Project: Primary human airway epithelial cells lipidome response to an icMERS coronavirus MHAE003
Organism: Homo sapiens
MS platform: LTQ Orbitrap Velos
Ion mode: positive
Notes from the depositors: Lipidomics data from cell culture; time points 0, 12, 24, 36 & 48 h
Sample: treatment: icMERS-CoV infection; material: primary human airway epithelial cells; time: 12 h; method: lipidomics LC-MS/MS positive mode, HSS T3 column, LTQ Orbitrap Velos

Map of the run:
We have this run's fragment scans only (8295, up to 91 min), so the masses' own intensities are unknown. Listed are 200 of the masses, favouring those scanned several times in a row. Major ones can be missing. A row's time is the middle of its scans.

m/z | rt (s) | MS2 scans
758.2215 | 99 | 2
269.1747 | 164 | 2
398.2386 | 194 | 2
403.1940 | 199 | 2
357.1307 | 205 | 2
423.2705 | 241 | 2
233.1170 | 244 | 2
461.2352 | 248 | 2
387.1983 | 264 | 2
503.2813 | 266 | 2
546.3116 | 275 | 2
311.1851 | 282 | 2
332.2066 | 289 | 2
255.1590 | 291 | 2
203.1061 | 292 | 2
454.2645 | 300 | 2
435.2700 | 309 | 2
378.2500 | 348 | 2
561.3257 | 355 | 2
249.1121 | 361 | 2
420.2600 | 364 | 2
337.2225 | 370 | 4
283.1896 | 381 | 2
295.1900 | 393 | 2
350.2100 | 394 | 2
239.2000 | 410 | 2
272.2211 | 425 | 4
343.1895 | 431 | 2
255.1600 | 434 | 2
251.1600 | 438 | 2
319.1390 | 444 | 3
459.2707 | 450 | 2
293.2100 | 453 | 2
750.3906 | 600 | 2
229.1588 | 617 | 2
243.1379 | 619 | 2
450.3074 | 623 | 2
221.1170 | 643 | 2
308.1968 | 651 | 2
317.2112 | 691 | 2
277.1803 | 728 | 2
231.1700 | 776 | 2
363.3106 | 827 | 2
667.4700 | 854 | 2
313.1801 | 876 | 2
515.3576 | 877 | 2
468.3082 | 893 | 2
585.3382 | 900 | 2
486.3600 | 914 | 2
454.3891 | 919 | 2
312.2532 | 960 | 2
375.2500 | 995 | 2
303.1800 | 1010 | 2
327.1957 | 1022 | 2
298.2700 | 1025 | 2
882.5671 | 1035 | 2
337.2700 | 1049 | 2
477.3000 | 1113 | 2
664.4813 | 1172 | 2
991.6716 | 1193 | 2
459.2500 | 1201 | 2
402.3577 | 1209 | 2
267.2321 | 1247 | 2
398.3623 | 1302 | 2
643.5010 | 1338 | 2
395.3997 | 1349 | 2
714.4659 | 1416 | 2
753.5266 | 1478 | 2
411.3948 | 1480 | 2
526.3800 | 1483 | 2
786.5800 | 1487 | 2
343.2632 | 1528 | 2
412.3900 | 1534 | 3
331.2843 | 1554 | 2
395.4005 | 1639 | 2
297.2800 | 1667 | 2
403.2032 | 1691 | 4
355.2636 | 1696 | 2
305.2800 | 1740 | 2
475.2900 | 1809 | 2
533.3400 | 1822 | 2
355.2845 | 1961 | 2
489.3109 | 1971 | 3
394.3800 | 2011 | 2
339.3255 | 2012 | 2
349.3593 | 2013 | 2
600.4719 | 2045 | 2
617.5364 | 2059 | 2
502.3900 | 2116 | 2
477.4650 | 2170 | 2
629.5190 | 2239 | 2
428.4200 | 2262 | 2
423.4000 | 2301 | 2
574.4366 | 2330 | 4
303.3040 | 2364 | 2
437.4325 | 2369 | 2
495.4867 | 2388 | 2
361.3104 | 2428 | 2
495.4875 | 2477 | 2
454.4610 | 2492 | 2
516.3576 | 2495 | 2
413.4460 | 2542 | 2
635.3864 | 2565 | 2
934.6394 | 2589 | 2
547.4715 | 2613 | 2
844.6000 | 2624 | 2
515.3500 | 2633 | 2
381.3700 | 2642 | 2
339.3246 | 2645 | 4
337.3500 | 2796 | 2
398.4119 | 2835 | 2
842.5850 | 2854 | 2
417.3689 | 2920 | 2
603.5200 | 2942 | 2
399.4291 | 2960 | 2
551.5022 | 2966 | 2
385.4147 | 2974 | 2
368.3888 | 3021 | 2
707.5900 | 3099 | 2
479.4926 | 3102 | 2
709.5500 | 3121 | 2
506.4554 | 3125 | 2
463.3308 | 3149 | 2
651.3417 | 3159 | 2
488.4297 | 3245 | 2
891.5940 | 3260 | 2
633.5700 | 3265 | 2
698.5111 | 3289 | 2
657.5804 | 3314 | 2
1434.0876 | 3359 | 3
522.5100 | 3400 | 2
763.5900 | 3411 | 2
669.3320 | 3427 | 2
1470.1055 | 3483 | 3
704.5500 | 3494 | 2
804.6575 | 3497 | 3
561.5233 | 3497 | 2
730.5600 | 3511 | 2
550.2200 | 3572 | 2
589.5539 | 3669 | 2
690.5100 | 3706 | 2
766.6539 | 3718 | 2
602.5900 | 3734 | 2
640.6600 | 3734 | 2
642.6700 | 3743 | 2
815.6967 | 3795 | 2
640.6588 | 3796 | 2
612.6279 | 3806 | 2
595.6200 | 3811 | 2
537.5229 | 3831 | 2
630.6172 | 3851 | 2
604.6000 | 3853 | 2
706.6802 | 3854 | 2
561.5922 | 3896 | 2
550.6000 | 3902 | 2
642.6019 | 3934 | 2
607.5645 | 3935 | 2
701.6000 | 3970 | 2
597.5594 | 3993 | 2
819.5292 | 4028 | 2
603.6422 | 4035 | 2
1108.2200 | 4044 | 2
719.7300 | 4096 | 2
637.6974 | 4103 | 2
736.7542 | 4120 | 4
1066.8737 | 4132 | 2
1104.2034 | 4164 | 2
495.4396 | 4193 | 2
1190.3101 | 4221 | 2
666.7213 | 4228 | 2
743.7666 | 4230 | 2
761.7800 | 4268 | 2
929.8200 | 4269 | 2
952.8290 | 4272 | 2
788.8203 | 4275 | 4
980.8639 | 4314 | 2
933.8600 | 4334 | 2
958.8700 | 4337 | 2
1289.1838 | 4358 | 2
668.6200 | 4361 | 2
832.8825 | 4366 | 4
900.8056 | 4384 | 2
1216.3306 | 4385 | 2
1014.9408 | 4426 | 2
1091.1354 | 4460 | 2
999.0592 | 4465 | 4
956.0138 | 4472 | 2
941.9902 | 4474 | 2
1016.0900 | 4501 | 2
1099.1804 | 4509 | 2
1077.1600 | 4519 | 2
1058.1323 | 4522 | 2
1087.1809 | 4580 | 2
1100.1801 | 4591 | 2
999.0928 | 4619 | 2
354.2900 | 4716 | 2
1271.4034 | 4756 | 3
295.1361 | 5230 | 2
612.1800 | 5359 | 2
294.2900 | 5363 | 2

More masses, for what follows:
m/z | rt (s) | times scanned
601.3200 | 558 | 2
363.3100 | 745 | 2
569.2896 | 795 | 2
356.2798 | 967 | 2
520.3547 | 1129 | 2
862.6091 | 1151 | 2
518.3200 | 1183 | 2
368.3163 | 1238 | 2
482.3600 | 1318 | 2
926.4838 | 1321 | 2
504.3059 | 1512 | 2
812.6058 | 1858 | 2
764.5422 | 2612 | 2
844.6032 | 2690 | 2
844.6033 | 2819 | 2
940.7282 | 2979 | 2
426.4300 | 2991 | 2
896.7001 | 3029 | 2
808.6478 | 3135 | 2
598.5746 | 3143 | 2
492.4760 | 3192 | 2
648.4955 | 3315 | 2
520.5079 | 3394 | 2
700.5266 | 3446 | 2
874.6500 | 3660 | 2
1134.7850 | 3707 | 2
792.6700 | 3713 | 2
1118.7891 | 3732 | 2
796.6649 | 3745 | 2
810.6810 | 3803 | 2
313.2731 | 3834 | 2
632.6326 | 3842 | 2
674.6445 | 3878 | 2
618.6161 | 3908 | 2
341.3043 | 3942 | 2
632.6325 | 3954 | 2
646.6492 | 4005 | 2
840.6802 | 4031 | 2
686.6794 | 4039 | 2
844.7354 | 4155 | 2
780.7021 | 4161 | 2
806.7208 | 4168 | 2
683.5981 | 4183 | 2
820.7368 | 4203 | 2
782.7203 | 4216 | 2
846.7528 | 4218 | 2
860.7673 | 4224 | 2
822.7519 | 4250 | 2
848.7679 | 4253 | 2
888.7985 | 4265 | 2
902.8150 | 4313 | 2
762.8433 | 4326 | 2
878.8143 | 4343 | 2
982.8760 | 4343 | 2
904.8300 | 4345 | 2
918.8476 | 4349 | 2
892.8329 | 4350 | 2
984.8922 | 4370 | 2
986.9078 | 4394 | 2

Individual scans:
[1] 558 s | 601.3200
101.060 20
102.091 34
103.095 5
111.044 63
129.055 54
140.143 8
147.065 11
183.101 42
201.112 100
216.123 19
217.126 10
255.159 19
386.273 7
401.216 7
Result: Likely (AA-BD)3 cyclic, O=C1CCCCC(=O)OCCCCOC(=O)CCCCC(=O)OCCCCOC(=O)CCCCC(=O)OCCCCO1 or a close isomer (C30H48O12, [M+H]+).
Peaks:
- 401.216 C20H33O8+
- 255.159 C14H23O4+
- 201.112 C10H17O4+
- 183.101 C10H15O3+
- 147.065 C6H11O4+
- 129.055 C6H9O3+
- 111.044 C6H7O2+
- 101.060 C5H9O2+
Possible structures for C30H48O12 [M+H]+ (probability):
- 35% (AA-BD)3 cyclic, O=C1CCCCC(=O)OCCCCOC(=O)CCCCC(=O)OCCCCOC(=O)CCCCC(=O)OCCCCO1
- 65% not listed

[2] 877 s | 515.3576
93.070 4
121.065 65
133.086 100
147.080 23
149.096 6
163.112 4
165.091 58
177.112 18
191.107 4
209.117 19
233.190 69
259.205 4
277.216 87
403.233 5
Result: [M+H]+ of C28H50O8; best candidate, uncertain: CC(C)(C)CC(C)(C)c1ccc(OCCOCCOCCOCCOCCOCCOCCO)cc1.
Peaks:
- 403.233 C20H35O8+
- 277.216 C18H29O2+
- 233.190 C16H25O+
- 209.117 C12H17O3+
- 191.107 C12H15O2+
- 165.091 C10H13O2+
- 163.112 C11H15O+
- 149.096 C10H13O+
- 147.080 C10H11O+
- 121.065 C8H9O+
Possible structures for C28H50O8 [M+H]+ (probability):
- 67% CC(C)(C)CC(C)(C)c1ccc(OCCOCCOCCOCCOCCOCCOCCO)cc1
- 3% CCCCCCCCc1ccc(OCCOCCOCCOCCOCCOCCOCCO)cc1
- 30% not listed

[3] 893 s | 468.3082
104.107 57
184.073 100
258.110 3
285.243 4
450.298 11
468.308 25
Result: LPC 14:0, C22H46NO7P, [M+H]+; lysophosphatidylcholine by its class-specific fragments.
Peaks:
- 468.308 C22H47NO7P+ precursor
- 450.298 C22H45NO6P+ (loss of H2O)
- 184.073 C5H15NO4P+
- 104.107 C5H14NO+

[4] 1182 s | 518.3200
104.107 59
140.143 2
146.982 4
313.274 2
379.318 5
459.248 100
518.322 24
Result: Probably LPC 16:0, C24H50NO7P, as [M+Na]+.
Peaks:
- 518.322 C24H50NNaO7P+ precursor
- 459.248 C21H41NaO7P+ (loss of C3H9N)
- 379.318 C22H44NaO3+
- 104.107 C5H14NO+

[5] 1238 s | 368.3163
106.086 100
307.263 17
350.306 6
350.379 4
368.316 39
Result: Tentatively the lipid FA 18:2 amide of diethanolamine (C22H41NO3, [M+H]+).
Peaks:
- 368.316 C22H42NO3+ precursor
- 350.306 C22H40NO2+ (loss of H2O)
- 307.263 C20H35O2+ (loss of C2H7NO)
- 106.086 C4H12NO2+

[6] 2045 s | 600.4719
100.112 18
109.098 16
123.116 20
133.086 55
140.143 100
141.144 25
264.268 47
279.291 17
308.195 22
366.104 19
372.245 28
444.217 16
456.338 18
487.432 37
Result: Tentatively the lipid CerP 34:1;O2 (C34H68NO6P, [M+H-H2O]+). This scan alone may not settle the call.
Peaks:
- 264.268 C18H34N+
- 140.143 C9H18N+
- 123.116 C9H15+
- 100.112 C6H14N+

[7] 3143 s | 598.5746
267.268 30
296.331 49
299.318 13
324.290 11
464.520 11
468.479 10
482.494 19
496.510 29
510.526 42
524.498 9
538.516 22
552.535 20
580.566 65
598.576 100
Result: Probably Cer 37:0;O3, C37H75NO4, as [M+H]+.
Peaks:
- 598.576 C37H76NO4+ precursor
- 580.566 C37H74NO3+ (loss of H2O)
- 552.535 C35H70NO3+ (loss of C2H6O)
- 538.516 C34H68NO3+ (loss of C3H8O)
- 510.526 C33H68NO2+ (loss of C4H8O2)
- 496.510 C32H66NO2+
- 482.494 C31H64NO2+
- 468.479 C30H62NO2+
- 464.520 C32H66N+
- 324.290 C20H38NO2+
- 296.331 C20H42N+
- 267.268 C18H35O+

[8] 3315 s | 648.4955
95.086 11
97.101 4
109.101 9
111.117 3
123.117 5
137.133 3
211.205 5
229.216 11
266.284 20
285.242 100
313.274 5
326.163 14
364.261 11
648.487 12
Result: Tentatively the lipid PE O-30:1 (C35H70NO7P, [M+H]+).
Peaks:
- 364.261 C18H39NO4P+
- 326.163 C17H27O4P+•
- 313.274 C19H37O3+
- 285.242 C17H33O3+
- 266.284 C18H36N+
- 229.216 C14H29O2+
- 211.205 C14H27O+
- 123.117 C9H15+
- 109.101 C8H13+
- 95.086 C7H11+

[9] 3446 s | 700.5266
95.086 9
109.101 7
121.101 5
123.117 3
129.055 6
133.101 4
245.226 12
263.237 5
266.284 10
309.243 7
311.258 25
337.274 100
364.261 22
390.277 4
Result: Level 3: C39H74NO7P | [M+H]+ | PE O-34:3 or isomer.
Peaks:
- 364.261 C18H39NO4P+
- 337.274 C21H37O3+
- 266.284 C18H36N+
- 263.237 C18H31O+
- 245.226 C18H29+
- 133.101 C10H13+
- 123.117 C9H15+
- 121.101 C9H13+
- 109.101 C8H13+
- 95.086 C7H11+

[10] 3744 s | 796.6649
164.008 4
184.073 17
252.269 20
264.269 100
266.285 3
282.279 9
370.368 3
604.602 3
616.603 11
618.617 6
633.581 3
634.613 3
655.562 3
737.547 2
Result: hexosylceramide; HexCer 18:1;O2/23:1; C47H89NO8; [M+H]+. Double-bond positions are not determined.
Peaks:
- 618.617 C41H80NO2+
- 616.603 C41H78NO2+
- 282.279 C18H36NO+
- 264.269 C18H34N+
- 252.269 C17H34N+

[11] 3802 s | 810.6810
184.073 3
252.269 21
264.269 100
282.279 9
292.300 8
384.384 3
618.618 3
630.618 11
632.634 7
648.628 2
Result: HexCer 18:1;O2/24:1, C48H91NO8, [M+H]+; hexosylceramide by its class-specific fragments. Double-bond positions are not determined.
Peaks:
- 632.634 C42H82NO2+
- 630.618 C42H80NO2+
- 292.300 C20H38N+
- 282.279 C18H36NO+
- 264.269 C18H34N+
- 252.269 C17H34N+

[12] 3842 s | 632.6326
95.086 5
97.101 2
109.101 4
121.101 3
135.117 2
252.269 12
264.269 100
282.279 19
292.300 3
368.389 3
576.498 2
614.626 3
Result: [M+H-H2O]+ of Cer 18:1;O2/24:0, C42H83NO3 (rule-based lipid annotation).
Peaks:
- 282.279 C18H36NO+
- 264.269 C18H34N+
- 252.269 C17H34N+
- 95.086 C7H11+

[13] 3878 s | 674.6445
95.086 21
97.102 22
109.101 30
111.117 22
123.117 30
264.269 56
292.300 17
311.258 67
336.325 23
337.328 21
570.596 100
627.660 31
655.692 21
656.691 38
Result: Probably Cer 44:3;O2, C44H83NO3, as [M+H]+.
Peaks:
- 570.596 C40H76N+
- 336.325 C22H42NO+
- 311.258 C19H35O3+
- 292.300 C20H38N+
- 264.269 C18H34N+
- 123.117 C9H15+
- 111.117 C8H15+
- 109.101 C8H13+
- 97.102 C7H13+
- 95.086 C7H11+

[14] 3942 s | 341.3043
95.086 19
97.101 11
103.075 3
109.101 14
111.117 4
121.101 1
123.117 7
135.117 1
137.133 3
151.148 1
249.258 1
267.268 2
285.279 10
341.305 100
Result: Probably MG 18:0, C21H42O4, as [M+H-H2O]+.
Peaks:
- 341.305 C21H41O3+ precursor
- 285.279 C18H37O2+ (loss of C3H4O)
- 267.268 C18H35O+ (loss of C3H6O2)
- 249.258 C18H33+ (loss of C3H8O3)
- 151.148 C11H19+
- 137.133 C10H17+
- 135.117 C10H15+
- 123.117 C9H15+
- 121.101 C9H13+
- 111.117 C8H15+
- 109.101 C8H13+
- 103.075 C5H11O2+
- 97.101 C7H13+
- 95.086 C7H11+

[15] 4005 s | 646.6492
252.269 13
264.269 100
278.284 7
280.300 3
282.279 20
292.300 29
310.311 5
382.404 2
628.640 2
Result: Cer 18:1;O2/25:0, C43H85NO3, [M+H-H2O]+; ceramide by its class-specific fragments. Double-bond positions are not determined.
Peaks:
- 310.311 C20H40NO+
- 292.300 C20H38N+
- 282.279 C18H36NO+
- 278.284 C19H36N+
- 264.269 C18H34N+
- 252.269 C17H34N+

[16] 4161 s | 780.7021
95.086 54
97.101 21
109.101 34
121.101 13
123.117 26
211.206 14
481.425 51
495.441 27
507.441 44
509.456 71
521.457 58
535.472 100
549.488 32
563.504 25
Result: Lipid: TG 45:1 (C48H90O6, [M+NH4]+).
Peaks:
- 563.504 C36H67O4+
- 549.488 C35H65O4+
- 535.472 C34H63O4+
- 521.457 C33H61O4+
- 509.456 C32H61O4+
- 507.441 C32H59O4+
- 495.441 C31H59O4+
- 481.425 C30H57O4+
- 211.206 C14H27O+
- 123.117 C9H15+
- 121.101 C9H13+
- 109.101 C8H13+
- 97.101 C7H13+
- 95.086 C7H11+

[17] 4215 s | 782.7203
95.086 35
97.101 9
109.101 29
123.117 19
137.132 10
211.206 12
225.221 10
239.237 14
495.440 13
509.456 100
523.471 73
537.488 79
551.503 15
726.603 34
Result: triacylglycerol; TG 45:0; C48H92O6; [M+NH4]+. Sum composition; the individual chains are not resolved.
Peaks:
- 551.503 C35H67O4+
- 537.488 C34H65O4+
- 523.471 C33H63O4+
- 509.456 C32H61O4+
- 495.440 C31H59O4+
- 239.237 C16H31O+
- 225.221 C15H29O+
- 211.206 C14H27O+
- 137.132 C10H17+
- 123.117 C9H15+
- 109.101 C8H13+
- 97.101 C7H13+
- 95.086 C7H11+

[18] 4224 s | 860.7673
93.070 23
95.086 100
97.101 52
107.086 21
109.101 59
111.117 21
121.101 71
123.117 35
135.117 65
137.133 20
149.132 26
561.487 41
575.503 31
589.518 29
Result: [M+NH4]+ of TG 51:3, C54H98O6 (rule-based lipid annotation).
Peaks:
- 589.518 C38H69O4+
- 575.503 C37H67O4+
- 561.487 C36H65O4+
- 149.132 C11H17+
- 137.133 C10H17+
- 135.117 C10H15+
- 123.117 C9H15+
- 121.101 C9H13+
- 111.117 C8H15+
- 109.101 C8H13+
- 107.086 C8H11+
- 97.101 C7H13+
- 95.086 C7H11+
- 93.070 C7H9+

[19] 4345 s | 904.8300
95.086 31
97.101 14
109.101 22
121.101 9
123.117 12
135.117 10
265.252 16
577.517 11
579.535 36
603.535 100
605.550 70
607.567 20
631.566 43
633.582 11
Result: [M+NH4]+ of TG 54:2, C57H106O6 (rule-based lipid annotation). Sum composition; the individual chains are not resolved.
Peaks:
- 633.582 C41H77O4+
- 631.566 C41H75O4+
- 607.567 C39H75O4+
- 605.550 C39H73O4+
- 603.535 C39H71O4+
- 579.535 C37H71O4+
- 577.517 C37H69O4+
- 265.252 C18H33O+
- 135.117 C10H15+
- 123.117 C9H15+
- 121.101 C9H13+
- 109.101 C8H13+
- 97.101 C7H13+
- 95.086 C7H11+

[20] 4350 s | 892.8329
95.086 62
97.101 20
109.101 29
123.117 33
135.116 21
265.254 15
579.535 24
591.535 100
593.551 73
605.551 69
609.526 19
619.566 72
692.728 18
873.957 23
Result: Level 3: TG 53:1 | C56H106O6 | [M+NH4]+. Only the total of carbons and double bonds is known.
Peaks:
- 692.728 C46H94NO2+
- 619.566 C40H75O4+
- 605.551 C39H73O4+
- 593.551 C38H73O4+
- 591.535 C38H71O4+
- 579.535 C37H71O4+
- 265.254 C18H33O+
- 135.116 C10H15+
- 123.117 C9H15+
- 109.101 C8H13+
- 97.101 C7H13+
- 95.086 C7H11+

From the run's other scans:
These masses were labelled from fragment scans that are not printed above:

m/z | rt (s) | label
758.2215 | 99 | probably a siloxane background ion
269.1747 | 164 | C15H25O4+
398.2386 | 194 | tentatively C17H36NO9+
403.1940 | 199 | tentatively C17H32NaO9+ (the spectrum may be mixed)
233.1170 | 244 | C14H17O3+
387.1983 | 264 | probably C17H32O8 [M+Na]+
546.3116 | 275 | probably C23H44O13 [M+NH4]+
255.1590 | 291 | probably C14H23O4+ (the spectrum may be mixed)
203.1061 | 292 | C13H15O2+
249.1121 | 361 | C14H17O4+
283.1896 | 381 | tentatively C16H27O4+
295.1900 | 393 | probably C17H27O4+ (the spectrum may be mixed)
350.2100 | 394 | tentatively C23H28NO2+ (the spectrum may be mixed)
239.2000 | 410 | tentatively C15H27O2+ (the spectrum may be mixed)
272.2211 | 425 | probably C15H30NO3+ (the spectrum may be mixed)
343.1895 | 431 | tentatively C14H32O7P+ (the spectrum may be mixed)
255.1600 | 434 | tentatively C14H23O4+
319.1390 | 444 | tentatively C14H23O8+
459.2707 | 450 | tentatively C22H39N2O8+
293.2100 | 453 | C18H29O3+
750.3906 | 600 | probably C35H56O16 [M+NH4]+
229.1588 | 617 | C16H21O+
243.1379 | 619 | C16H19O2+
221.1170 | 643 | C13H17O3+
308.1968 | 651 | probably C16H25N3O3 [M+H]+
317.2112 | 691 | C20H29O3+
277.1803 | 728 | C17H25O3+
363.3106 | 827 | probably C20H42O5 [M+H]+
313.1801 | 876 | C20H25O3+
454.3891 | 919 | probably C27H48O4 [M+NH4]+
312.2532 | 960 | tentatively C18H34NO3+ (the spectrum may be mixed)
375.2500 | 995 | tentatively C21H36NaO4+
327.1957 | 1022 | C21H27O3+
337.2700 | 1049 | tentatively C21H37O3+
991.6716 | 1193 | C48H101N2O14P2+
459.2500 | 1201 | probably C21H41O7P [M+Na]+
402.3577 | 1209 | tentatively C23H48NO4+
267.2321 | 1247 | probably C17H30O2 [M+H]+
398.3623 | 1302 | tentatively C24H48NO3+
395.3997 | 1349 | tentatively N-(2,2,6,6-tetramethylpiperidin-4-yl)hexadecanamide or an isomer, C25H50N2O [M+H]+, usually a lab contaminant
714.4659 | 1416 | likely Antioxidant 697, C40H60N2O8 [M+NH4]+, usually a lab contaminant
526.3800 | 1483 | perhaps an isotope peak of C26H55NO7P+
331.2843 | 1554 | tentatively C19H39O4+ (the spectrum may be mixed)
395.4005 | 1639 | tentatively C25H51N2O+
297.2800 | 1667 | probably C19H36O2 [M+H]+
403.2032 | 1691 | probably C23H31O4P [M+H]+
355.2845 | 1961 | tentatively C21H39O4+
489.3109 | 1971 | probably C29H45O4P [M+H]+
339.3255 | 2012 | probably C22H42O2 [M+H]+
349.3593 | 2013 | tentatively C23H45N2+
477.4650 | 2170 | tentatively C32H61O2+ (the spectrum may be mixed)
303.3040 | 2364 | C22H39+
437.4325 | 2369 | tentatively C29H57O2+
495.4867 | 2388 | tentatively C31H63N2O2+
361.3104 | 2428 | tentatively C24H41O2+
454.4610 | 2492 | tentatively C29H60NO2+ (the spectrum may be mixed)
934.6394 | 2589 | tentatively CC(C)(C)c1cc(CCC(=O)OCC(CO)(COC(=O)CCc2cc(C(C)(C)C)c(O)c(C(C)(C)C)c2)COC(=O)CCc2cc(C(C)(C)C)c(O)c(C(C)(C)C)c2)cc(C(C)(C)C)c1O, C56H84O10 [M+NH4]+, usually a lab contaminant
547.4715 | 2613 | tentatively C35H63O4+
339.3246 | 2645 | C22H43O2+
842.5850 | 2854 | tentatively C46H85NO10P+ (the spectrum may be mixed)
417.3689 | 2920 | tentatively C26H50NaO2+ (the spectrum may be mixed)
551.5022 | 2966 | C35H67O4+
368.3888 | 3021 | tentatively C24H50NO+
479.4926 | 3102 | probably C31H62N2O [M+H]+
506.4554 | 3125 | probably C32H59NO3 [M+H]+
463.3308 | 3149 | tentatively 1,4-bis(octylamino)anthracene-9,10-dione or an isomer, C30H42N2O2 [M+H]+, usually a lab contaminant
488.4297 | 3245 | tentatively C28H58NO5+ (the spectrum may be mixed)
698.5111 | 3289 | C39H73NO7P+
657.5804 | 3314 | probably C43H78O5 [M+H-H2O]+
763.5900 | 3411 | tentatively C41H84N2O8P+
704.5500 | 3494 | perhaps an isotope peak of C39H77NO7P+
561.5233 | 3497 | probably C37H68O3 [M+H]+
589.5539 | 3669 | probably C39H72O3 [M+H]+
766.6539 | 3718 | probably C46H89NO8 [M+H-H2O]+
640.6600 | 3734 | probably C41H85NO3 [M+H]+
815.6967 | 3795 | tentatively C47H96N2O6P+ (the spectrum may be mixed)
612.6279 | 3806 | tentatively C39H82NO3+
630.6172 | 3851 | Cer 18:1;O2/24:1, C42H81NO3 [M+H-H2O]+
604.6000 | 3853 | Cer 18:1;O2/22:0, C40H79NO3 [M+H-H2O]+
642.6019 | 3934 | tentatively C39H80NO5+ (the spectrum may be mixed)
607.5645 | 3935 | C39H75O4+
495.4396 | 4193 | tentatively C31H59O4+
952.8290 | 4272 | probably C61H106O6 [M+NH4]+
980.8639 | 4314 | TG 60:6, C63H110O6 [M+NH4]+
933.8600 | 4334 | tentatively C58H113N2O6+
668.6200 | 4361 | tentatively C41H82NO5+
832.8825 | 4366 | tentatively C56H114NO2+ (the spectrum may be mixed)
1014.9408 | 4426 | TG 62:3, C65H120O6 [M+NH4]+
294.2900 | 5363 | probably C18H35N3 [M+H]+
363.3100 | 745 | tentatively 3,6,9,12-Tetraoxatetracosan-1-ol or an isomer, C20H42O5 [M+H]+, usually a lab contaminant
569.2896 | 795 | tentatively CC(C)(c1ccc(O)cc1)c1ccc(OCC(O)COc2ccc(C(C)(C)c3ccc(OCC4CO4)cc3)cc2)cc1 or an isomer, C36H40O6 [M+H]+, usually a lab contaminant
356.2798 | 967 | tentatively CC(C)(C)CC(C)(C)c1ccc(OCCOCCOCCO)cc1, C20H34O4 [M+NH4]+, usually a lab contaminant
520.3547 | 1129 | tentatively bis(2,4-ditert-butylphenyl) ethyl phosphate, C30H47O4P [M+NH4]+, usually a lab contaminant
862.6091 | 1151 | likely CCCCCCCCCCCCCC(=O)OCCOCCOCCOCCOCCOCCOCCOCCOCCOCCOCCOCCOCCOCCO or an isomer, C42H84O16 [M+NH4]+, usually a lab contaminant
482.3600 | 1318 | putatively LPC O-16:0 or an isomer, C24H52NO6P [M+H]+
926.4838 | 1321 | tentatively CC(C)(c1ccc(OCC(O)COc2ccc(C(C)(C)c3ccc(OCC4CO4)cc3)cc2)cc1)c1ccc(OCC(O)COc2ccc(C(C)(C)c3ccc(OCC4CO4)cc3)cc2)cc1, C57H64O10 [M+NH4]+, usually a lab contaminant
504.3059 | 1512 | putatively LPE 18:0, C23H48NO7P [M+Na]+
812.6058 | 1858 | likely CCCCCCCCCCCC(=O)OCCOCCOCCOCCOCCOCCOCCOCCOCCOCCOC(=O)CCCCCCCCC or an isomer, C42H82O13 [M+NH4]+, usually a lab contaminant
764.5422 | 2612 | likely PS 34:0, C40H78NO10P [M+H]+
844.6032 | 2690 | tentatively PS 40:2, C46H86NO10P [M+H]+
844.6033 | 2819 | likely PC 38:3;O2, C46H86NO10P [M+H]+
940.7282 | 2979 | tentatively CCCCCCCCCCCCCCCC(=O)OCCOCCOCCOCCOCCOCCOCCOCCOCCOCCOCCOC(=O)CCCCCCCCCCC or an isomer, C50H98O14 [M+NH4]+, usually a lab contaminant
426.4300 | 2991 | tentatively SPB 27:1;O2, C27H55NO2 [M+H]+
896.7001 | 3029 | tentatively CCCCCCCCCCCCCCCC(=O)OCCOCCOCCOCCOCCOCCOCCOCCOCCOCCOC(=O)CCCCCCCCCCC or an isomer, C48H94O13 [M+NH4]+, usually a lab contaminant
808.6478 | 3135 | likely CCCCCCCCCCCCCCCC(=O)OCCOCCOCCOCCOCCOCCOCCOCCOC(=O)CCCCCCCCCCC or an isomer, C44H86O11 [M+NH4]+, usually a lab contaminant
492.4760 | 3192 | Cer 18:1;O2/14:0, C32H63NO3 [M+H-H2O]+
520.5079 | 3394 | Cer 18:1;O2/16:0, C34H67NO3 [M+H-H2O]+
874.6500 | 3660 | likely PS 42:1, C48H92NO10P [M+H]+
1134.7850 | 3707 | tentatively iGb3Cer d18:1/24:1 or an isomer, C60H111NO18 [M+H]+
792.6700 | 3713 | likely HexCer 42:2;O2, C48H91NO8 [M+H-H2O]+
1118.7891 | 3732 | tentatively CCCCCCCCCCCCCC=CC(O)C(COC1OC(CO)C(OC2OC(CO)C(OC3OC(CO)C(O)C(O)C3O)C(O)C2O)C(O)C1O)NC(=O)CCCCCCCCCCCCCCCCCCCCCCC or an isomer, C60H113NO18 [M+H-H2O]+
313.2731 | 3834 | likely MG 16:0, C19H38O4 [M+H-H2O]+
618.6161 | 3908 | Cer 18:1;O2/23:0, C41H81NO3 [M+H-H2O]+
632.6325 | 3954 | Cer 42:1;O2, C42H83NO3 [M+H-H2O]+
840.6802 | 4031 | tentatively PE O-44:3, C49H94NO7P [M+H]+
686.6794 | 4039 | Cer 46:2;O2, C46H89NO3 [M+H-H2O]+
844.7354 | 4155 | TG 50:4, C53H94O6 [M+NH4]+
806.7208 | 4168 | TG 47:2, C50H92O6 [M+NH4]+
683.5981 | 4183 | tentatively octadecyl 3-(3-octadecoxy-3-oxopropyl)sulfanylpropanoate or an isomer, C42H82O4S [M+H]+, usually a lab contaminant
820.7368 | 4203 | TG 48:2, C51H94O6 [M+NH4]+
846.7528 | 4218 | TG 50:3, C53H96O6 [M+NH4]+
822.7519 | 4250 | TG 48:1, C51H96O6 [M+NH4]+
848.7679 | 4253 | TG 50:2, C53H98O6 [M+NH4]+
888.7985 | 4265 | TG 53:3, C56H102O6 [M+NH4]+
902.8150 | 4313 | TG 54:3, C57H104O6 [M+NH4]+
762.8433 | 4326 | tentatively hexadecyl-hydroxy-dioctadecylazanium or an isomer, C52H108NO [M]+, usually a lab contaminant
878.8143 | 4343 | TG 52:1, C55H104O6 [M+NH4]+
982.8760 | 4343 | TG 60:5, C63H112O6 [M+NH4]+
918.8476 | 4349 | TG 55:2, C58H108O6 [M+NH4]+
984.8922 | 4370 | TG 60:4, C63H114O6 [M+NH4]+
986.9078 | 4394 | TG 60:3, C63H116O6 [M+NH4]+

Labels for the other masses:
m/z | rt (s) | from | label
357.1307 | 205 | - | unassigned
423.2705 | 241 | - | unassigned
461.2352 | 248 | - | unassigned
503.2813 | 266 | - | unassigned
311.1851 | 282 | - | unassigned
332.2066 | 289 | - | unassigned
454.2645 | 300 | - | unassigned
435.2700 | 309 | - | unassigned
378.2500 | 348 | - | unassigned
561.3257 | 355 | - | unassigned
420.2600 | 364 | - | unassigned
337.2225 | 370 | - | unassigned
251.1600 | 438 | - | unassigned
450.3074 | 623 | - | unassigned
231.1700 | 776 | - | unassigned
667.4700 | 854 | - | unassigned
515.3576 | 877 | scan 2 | tentatively CC(C)(C)CC(C)(C)c1ccc(OCCOCCOCCOCCOCCOCCOCCO)cc1, C28H50O8 [M+H]+, usually a lab contaminant
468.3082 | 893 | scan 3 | LPC 14:0, C22H46NO7P [M+H]+
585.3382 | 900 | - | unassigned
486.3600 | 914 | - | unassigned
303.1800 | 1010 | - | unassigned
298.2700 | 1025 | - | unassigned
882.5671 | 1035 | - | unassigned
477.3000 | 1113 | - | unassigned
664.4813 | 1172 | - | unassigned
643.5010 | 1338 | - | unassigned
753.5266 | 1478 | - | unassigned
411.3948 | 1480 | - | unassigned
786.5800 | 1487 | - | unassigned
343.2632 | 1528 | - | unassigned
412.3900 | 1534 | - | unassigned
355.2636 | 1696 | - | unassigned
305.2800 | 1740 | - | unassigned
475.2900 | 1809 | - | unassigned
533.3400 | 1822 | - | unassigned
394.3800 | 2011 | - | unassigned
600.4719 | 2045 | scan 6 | tentatively CerP 34:1;O2, C34H68NO6P [M+H-H2O]+
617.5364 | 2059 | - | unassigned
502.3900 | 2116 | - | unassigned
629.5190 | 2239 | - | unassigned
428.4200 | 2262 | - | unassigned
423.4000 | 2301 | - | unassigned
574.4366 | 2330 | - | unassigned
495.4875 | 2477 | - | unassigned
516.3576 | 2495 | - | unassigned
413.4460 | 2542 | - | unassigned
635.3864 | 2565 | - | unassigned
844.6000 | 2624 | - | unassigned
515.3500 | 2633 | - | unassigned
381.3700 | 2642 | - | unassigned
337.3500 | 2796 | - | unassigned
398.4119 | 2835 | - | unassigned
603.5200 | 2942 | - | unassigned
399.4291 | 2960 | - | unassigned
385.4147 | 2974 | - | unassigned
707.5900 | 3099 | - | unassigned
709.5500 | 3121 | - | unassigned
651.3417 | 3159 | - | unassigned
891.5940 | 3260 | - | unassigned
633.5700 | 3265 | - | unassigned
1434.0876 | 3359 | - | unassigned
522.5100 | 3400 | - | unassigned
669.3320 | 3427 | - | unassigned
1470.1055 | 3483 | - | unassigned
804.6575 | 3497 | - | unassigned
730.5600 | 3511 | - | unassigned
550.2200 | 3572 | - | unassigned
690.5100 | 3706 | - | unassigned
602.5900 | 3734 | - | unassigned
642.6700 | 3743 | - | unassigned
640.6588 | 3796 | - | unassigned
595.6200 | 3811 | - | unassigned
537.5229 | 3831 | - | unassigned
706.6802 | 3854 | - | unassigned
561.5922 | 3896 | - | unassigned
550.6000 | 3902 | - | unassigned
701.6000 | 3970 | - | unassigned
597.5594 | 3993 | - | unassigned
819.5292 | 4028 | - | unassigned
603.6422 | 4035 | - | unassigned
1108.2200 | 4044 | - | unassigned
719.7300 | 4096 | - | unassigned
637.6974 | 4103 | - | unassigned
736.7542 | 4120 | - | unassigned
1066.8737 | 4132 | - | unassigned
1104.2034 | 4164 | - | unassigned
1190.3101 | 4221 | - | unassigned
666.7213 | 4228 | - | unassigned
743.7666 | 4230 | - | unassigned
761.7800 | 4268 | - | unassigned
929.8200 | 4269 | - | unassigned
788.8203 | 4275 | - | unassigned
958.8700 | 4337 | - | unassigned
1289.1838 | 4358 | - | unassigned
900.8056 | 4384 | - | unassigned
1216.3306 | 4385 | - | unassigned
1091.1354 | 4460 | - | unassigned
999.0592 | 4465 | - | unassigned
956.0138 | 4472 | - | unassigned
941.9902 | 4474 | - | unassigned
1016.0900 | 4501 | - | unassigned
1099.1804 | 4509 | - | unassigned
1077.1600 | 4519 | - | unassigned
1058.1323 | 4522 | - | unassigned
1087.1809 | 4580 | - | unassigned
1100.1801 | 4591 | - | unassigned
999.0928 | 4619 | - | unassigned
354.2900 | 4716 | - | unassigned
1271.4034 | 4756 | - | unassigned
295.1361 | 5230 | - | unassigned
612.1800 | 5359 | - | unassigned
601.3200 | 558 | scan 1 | likely (AA-BD)3 cyclic or an isomer, C30H48O12 [M+H]+, usually a lab contaminant
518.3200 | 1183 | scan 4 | likely LPC 16:0, C24H50NO7P [M+Na]+
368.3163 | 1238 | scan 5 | tentatively FA 18:2 amide of diethanolamine, C22H41NO3 [M+H]+, usually a lab contaminant
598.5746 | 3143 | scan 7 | likely Cer 37:0;O3, C37H75NO4 [M+H]+
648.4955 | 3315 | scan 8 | tentatively PE O-30:1, C35H70NO7P [M+H]+
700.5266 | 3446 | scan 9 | tentatively PE O-34:3 or an isomer, C39H74NO7P [M+H]+
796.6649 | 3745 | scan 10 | HexCer 18:1;O2/23:1, C47H89NO8 [M+H]+
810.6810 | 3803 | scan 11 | HexCer 18:1;O2/24:1, C48H91NO8 [M+H]+
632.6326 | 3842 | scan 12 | Cer 18:1;O2/24:0, C42H83NO3 [M+H-H2O]+
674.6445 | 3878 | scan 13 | likely Cer 44:3;O2, C44H83NO3 [M+H]+
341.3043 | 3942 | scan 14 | likely MG 18:0, C21H42O4 [M+H-H2O]+
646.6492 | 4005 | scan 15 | Cer 18:1;O2/25:0, C43H85NO3 [M+H-H2O]+
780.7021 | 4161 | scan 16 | TG 45:1, C48H90O6 [M+NH4]+
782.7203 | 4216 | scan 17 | TG 45:0, C48H92O6 [M+NH4]+
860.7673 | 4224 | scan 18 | TG 51:3, C54H98O6 [M+NH4]+
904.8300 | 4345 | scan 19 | TG 54:2, C57H106O6 [M+NH4]+
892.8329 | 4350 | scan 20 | TG 53:1, C56H106O6 [M+NH4]+

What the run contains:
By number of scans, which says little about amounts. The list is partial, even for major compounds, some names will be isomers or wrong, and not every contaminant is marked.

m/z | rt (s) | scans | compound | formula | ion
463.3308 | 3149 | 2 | tentatively 1,4-bis(octylamino)anthracene-9,10-dione or an isomer, usually a lab contaminant | C30H42N2O2 | [M+H]+
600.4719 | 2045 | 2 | tentatively CerP 34:1;O2 | C34H68NO6P | [M+H-H2O]+
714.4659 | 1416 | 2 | likely Antioxidant 697, usually a lab contaminant | C40H60N2O8 | [M+NH4]+
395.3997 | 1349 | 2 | tentatively N-(2,2,6,6-tetramethylpiperidin-4-yl)hexadecanamide or an isomer, usually a lab contaminant | C25H50N2O | [M+H]+
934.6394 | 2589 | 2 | tentatively CC(C)(C)c1cc(CCC(=O)OCC(CO)(COC(=O)CCc2cc(C(C)(C)C)c(O)c(C(C)(C)C)c2)COC(=O)CCc2cc(C(C)(C)C)c(O)c(C(C)(C)C)c2)cc(C(C)(C)C)c1O, usually a lab contaminant | C56H84O10 | [M+NH4]+
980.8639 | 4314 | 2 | TG 60:6 | C63H110O6 | [M+NH4]+
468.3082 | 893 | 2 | LPC 14:0 | C22H46NO7P | [M+H]+
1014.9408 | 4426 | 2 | TG 62:3 | C65H120O6 | [M+NH4]+
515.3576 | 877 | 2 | tentatively CC(C)(C)CC(C)(C)c1ccc(OCCOCCOCCOCCOCCOCCOCCO)cc1, usually a lab contaminant | C28H50O8 | [M+H]+
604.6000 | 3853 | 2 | Cer 18:1;O2/22:0 | C40H79NO3 | [M+H-H2O]+
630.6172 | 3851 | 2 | Cer 18:1;O2/24:1 | C42H81NO3 | [M+H-H2O]+
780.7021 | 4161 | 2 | TG 45:1 | C48H90O6 | [M+NH4]+
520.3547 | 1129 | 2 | tentatively bis(2,4-ditert-butylphenyl) ethyl phosphate, usually a lab contaminant | C30H47O4P | [M+NH4]+
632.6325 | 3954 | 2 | Cer 42:1;O2 | C42H83NO3 | [M+H-H2O]+
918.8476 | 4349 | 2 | TG 55:2 | C58H108O6 | [M+NH4]+
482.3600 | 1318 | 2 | putatively LPC O-16:0 or an isomer | C24H52NO6P | [M+H]+
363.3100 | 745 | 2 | tentatively 3,6,9,12-Tetraoxatetracosan-1-ol or an isomer, usually a lab contaminant | C20H42O5 | [M+H]+
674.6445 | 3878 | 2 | likely Cer 44:3;O2 | C44H83NO3 | [M+H]+
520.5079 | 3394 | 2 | Cer 18:1;O2/16:0 | C34H67NO3 | [M+H-H2O]+
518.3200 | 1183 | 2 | likely LPC 16:0 | C24H50NO7P | [M+Na]+
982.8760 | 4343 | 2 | TG 60:5 | C63H112O6 | [M+NH4]+
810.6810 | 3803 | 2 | HexCer 18:1;O2/24:1 | C48H91NO8 | [M+H]+
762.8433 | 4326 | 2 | tentatively hexadecyl-hydroxy-dioctadecylazanium or an isomer, usually a lab contaminant | C52H108NO | [M]+
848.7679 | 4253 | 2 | TG 50:2 | C53H98O6 | [M+NH4]+
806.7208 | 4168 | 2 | TG 47:2 | C50H92O6 | [M+NH4]+
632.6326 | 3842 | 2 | Cer 18:1;O2/24:0 | C42H83NO3 | [M+H-H2O]+
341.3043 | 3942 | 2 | likely MG 18:0 | C21H42O4 | [M+H-H2O]+
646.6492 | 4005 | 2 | Cer 18:1;O2/25:0 | C43H85NO3 | [M+H-H2O]+
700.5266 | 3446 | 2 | tentatively PE O-34:3 or an isomer | C39H74NO7P | [M+H]+
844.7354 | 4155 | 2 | TG 50:4 | C53H94O6 | [M+NH4]+
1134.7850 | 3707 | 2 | tentatively iGb3Cer d18:1/24:1 or an isomer | C60H111NO18 | [M+H]+
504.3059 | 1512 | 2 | putatively LPE 18:0 | C23H48NO7P | [M+Na]+
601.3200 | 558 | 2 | likely (AA-BD)3 cyclic or an isomer, usually a lab contaminant | C30H48O12 | [M+H]+
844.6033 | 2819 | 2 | likely PC 38:3;O2 | C46H86NO10P | [M+H]+
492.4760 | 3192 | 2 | Cer 18:1;O2/14:0 | C32H63NO3 | [M+H-H2O]+
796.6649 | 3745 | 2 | HexCer 18:1;O2/23:1 | C47H89NO8 | [M+H]+
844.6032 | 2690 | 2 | tentatively PS 40:2 | C46H86NO10P | [M+H]+
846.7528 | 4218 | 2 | TG 50:3 | C53H96O6 | [M+NH4]+
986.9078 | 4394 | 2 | TG 60:3 | C63H116O6 | [M+NH4]+
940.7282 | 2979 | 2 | tentatively CCCCCCCCCCCCCCCC(=O)OCCOCCOCCOCCOCCOCCOCCOCCOCCOCCOCCOC(=O)CCCCCCCCCCC or an isomer, usually a lab contaminant | C50H98O14 | [M+NH4]+
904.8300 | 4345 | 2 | TG 54:2 | C57H106O6 | [M+NH4]+
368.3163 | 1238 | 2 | tentatively FA 18:2 amide of diethanolamine, usually a lab contaminant | C22H41NO3 | [M+H]+
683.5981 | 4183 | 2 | tentatively octadecyl 3-(3-octadecoxy-3-oxopropyl)sulfanylpropanoate or an isomer, usually a lab contaminant | C42H82O4S | [M+H]+
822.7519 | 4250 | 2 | TG 48:1 | C51H96O6 | [M+NH4]+
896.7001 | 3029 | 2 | tentatively CCCCCCCCCCCCCCCC(=O)OCCOCCOCCOCCOCCOCCOCCOCCOCCOCCOC(=O)CCCCCCCCCCC or an isomer, usually a lab contaminant | C48H94O13 | [M+NH4]+
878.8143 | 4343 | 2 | TG 52:1 | C55H104O6 | [M+NH4]+
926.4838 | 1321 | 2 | tentatively CC(C)(c1ccc(OCC(O)COc2ccc(C(C)(C)c3ccc(OCC4CO4)cc3)cc2)cc1)c1ccc(OCC(O)COc2ccc(C(C)(C)c3ccc(OCC4CO4)cc3)cc2)cc1, usually a lab contaminant | C57H64O10 | [M+NH4]+
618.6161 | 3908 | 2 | Cer 18:1;O2/23:0 | C41H81NO3 | [M+H-H2O]+
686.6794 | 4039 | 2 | Cer 46:2;O2 | C46H89NO3 | [M+H-H2O]+
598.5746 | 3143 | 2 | likely Cer 37:0;O3 | C37H75NO4 | [M+H]+
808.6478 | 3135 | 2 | likely CCCCCCCCCCCCCCCC(=O)OCCOCCOCCOCCOCCOCCOCCOCCOC(=O)CCCCCCCCCCC or an isomer, usually a lab contaminant | C44H86O11 | [M+NH4]+
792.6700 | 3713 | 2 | likely HexCer 42:2;O2 | C48H91NO8 | [M+H-H2O]+
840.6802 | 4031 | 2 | tentatively PE O-44:3 | C49H94NO7P | [M+H]+
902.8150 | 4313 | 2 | TG 54:3 | C57H104O6 | [M+NH4]+
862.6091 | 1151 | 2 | likely CCCCCCCCCCCCCC(=O)OCCOCCOCCOCCOCCOCCOCCOCCOCCOCCOCCOCCOCCOCCO or an isomer, usually a lab contaminant | C42H84O16 | [M+NH4]+
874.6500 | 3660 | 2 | likely PS 42:1 | C48H92NO10P | [M+H]+
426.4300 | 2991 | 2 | tentatively SPB 27:1;O2 | C27H55NO2 | [M+H]+
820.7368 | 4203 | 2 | TG 48:2 | C51H94O6 | [M+NH4]+
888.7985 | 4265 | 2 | TG 53:3 | C56H102O6 | [M+NH4]+
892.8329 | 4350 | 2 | TG 53:1 | C56H106O6 | [M+NH4]+
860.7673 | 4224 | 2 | TG 51:3 | C54H98O6 | [M+NH4]+
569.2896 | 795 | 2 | tentatively CC(C)(c1ccc(O)cc1)c1ccc(OCC(O)COc2ccc(C(C)(C)c3ccc(OCC4CO4)cc3)cc2)cc1 or an isomer, usually a lab contaminant | C36H40O6 | [M+H]+
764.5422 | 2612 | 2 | likely PS 34:0 | C40H78NO10P | [M+H]+
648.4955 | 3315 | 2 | tentatively PE O-30:1 | C35H70NO7P | [M+H]+
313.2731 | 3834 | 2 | likely MG 16:0 | C19H38O4 | [M+H-H2O]+
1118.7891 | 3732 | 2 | tentatively CCCCCCCCCCCCCC=CC(O)C(COC1OC(CO)C(OC2OC(CO)C(OC3OC(CO)C(O)C(O)C3O)C(O)C2O)C(O)C1O)NC(=O)CCCCCCCCCCCCCCCCCCCCCCC or an isomer | C60H113NO18 | [M+H-H2O]+
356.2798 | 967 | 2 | tentatively CC(C)(C)CC(C)(C)c1ccc(OCCOCCOCCO)cc1, usually a lab contaminant | C20H34O4 | [M+NH4]+
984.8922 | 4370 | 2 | TG 60:4 | C63H114O6 | [M+NH4]+
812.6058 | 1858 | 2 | likely CCCCCCCCCCCC(=O)OCCOCCOCCOCCOCCOCCOCCOCCOCCOCCOC(=O)CCCCCCCCC or an isomer, usually a lab contaminant | C42H82O13 | [M+NH4]+
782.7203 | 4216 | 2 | TG 45:0 | C48H92O6 | [M+NH4]+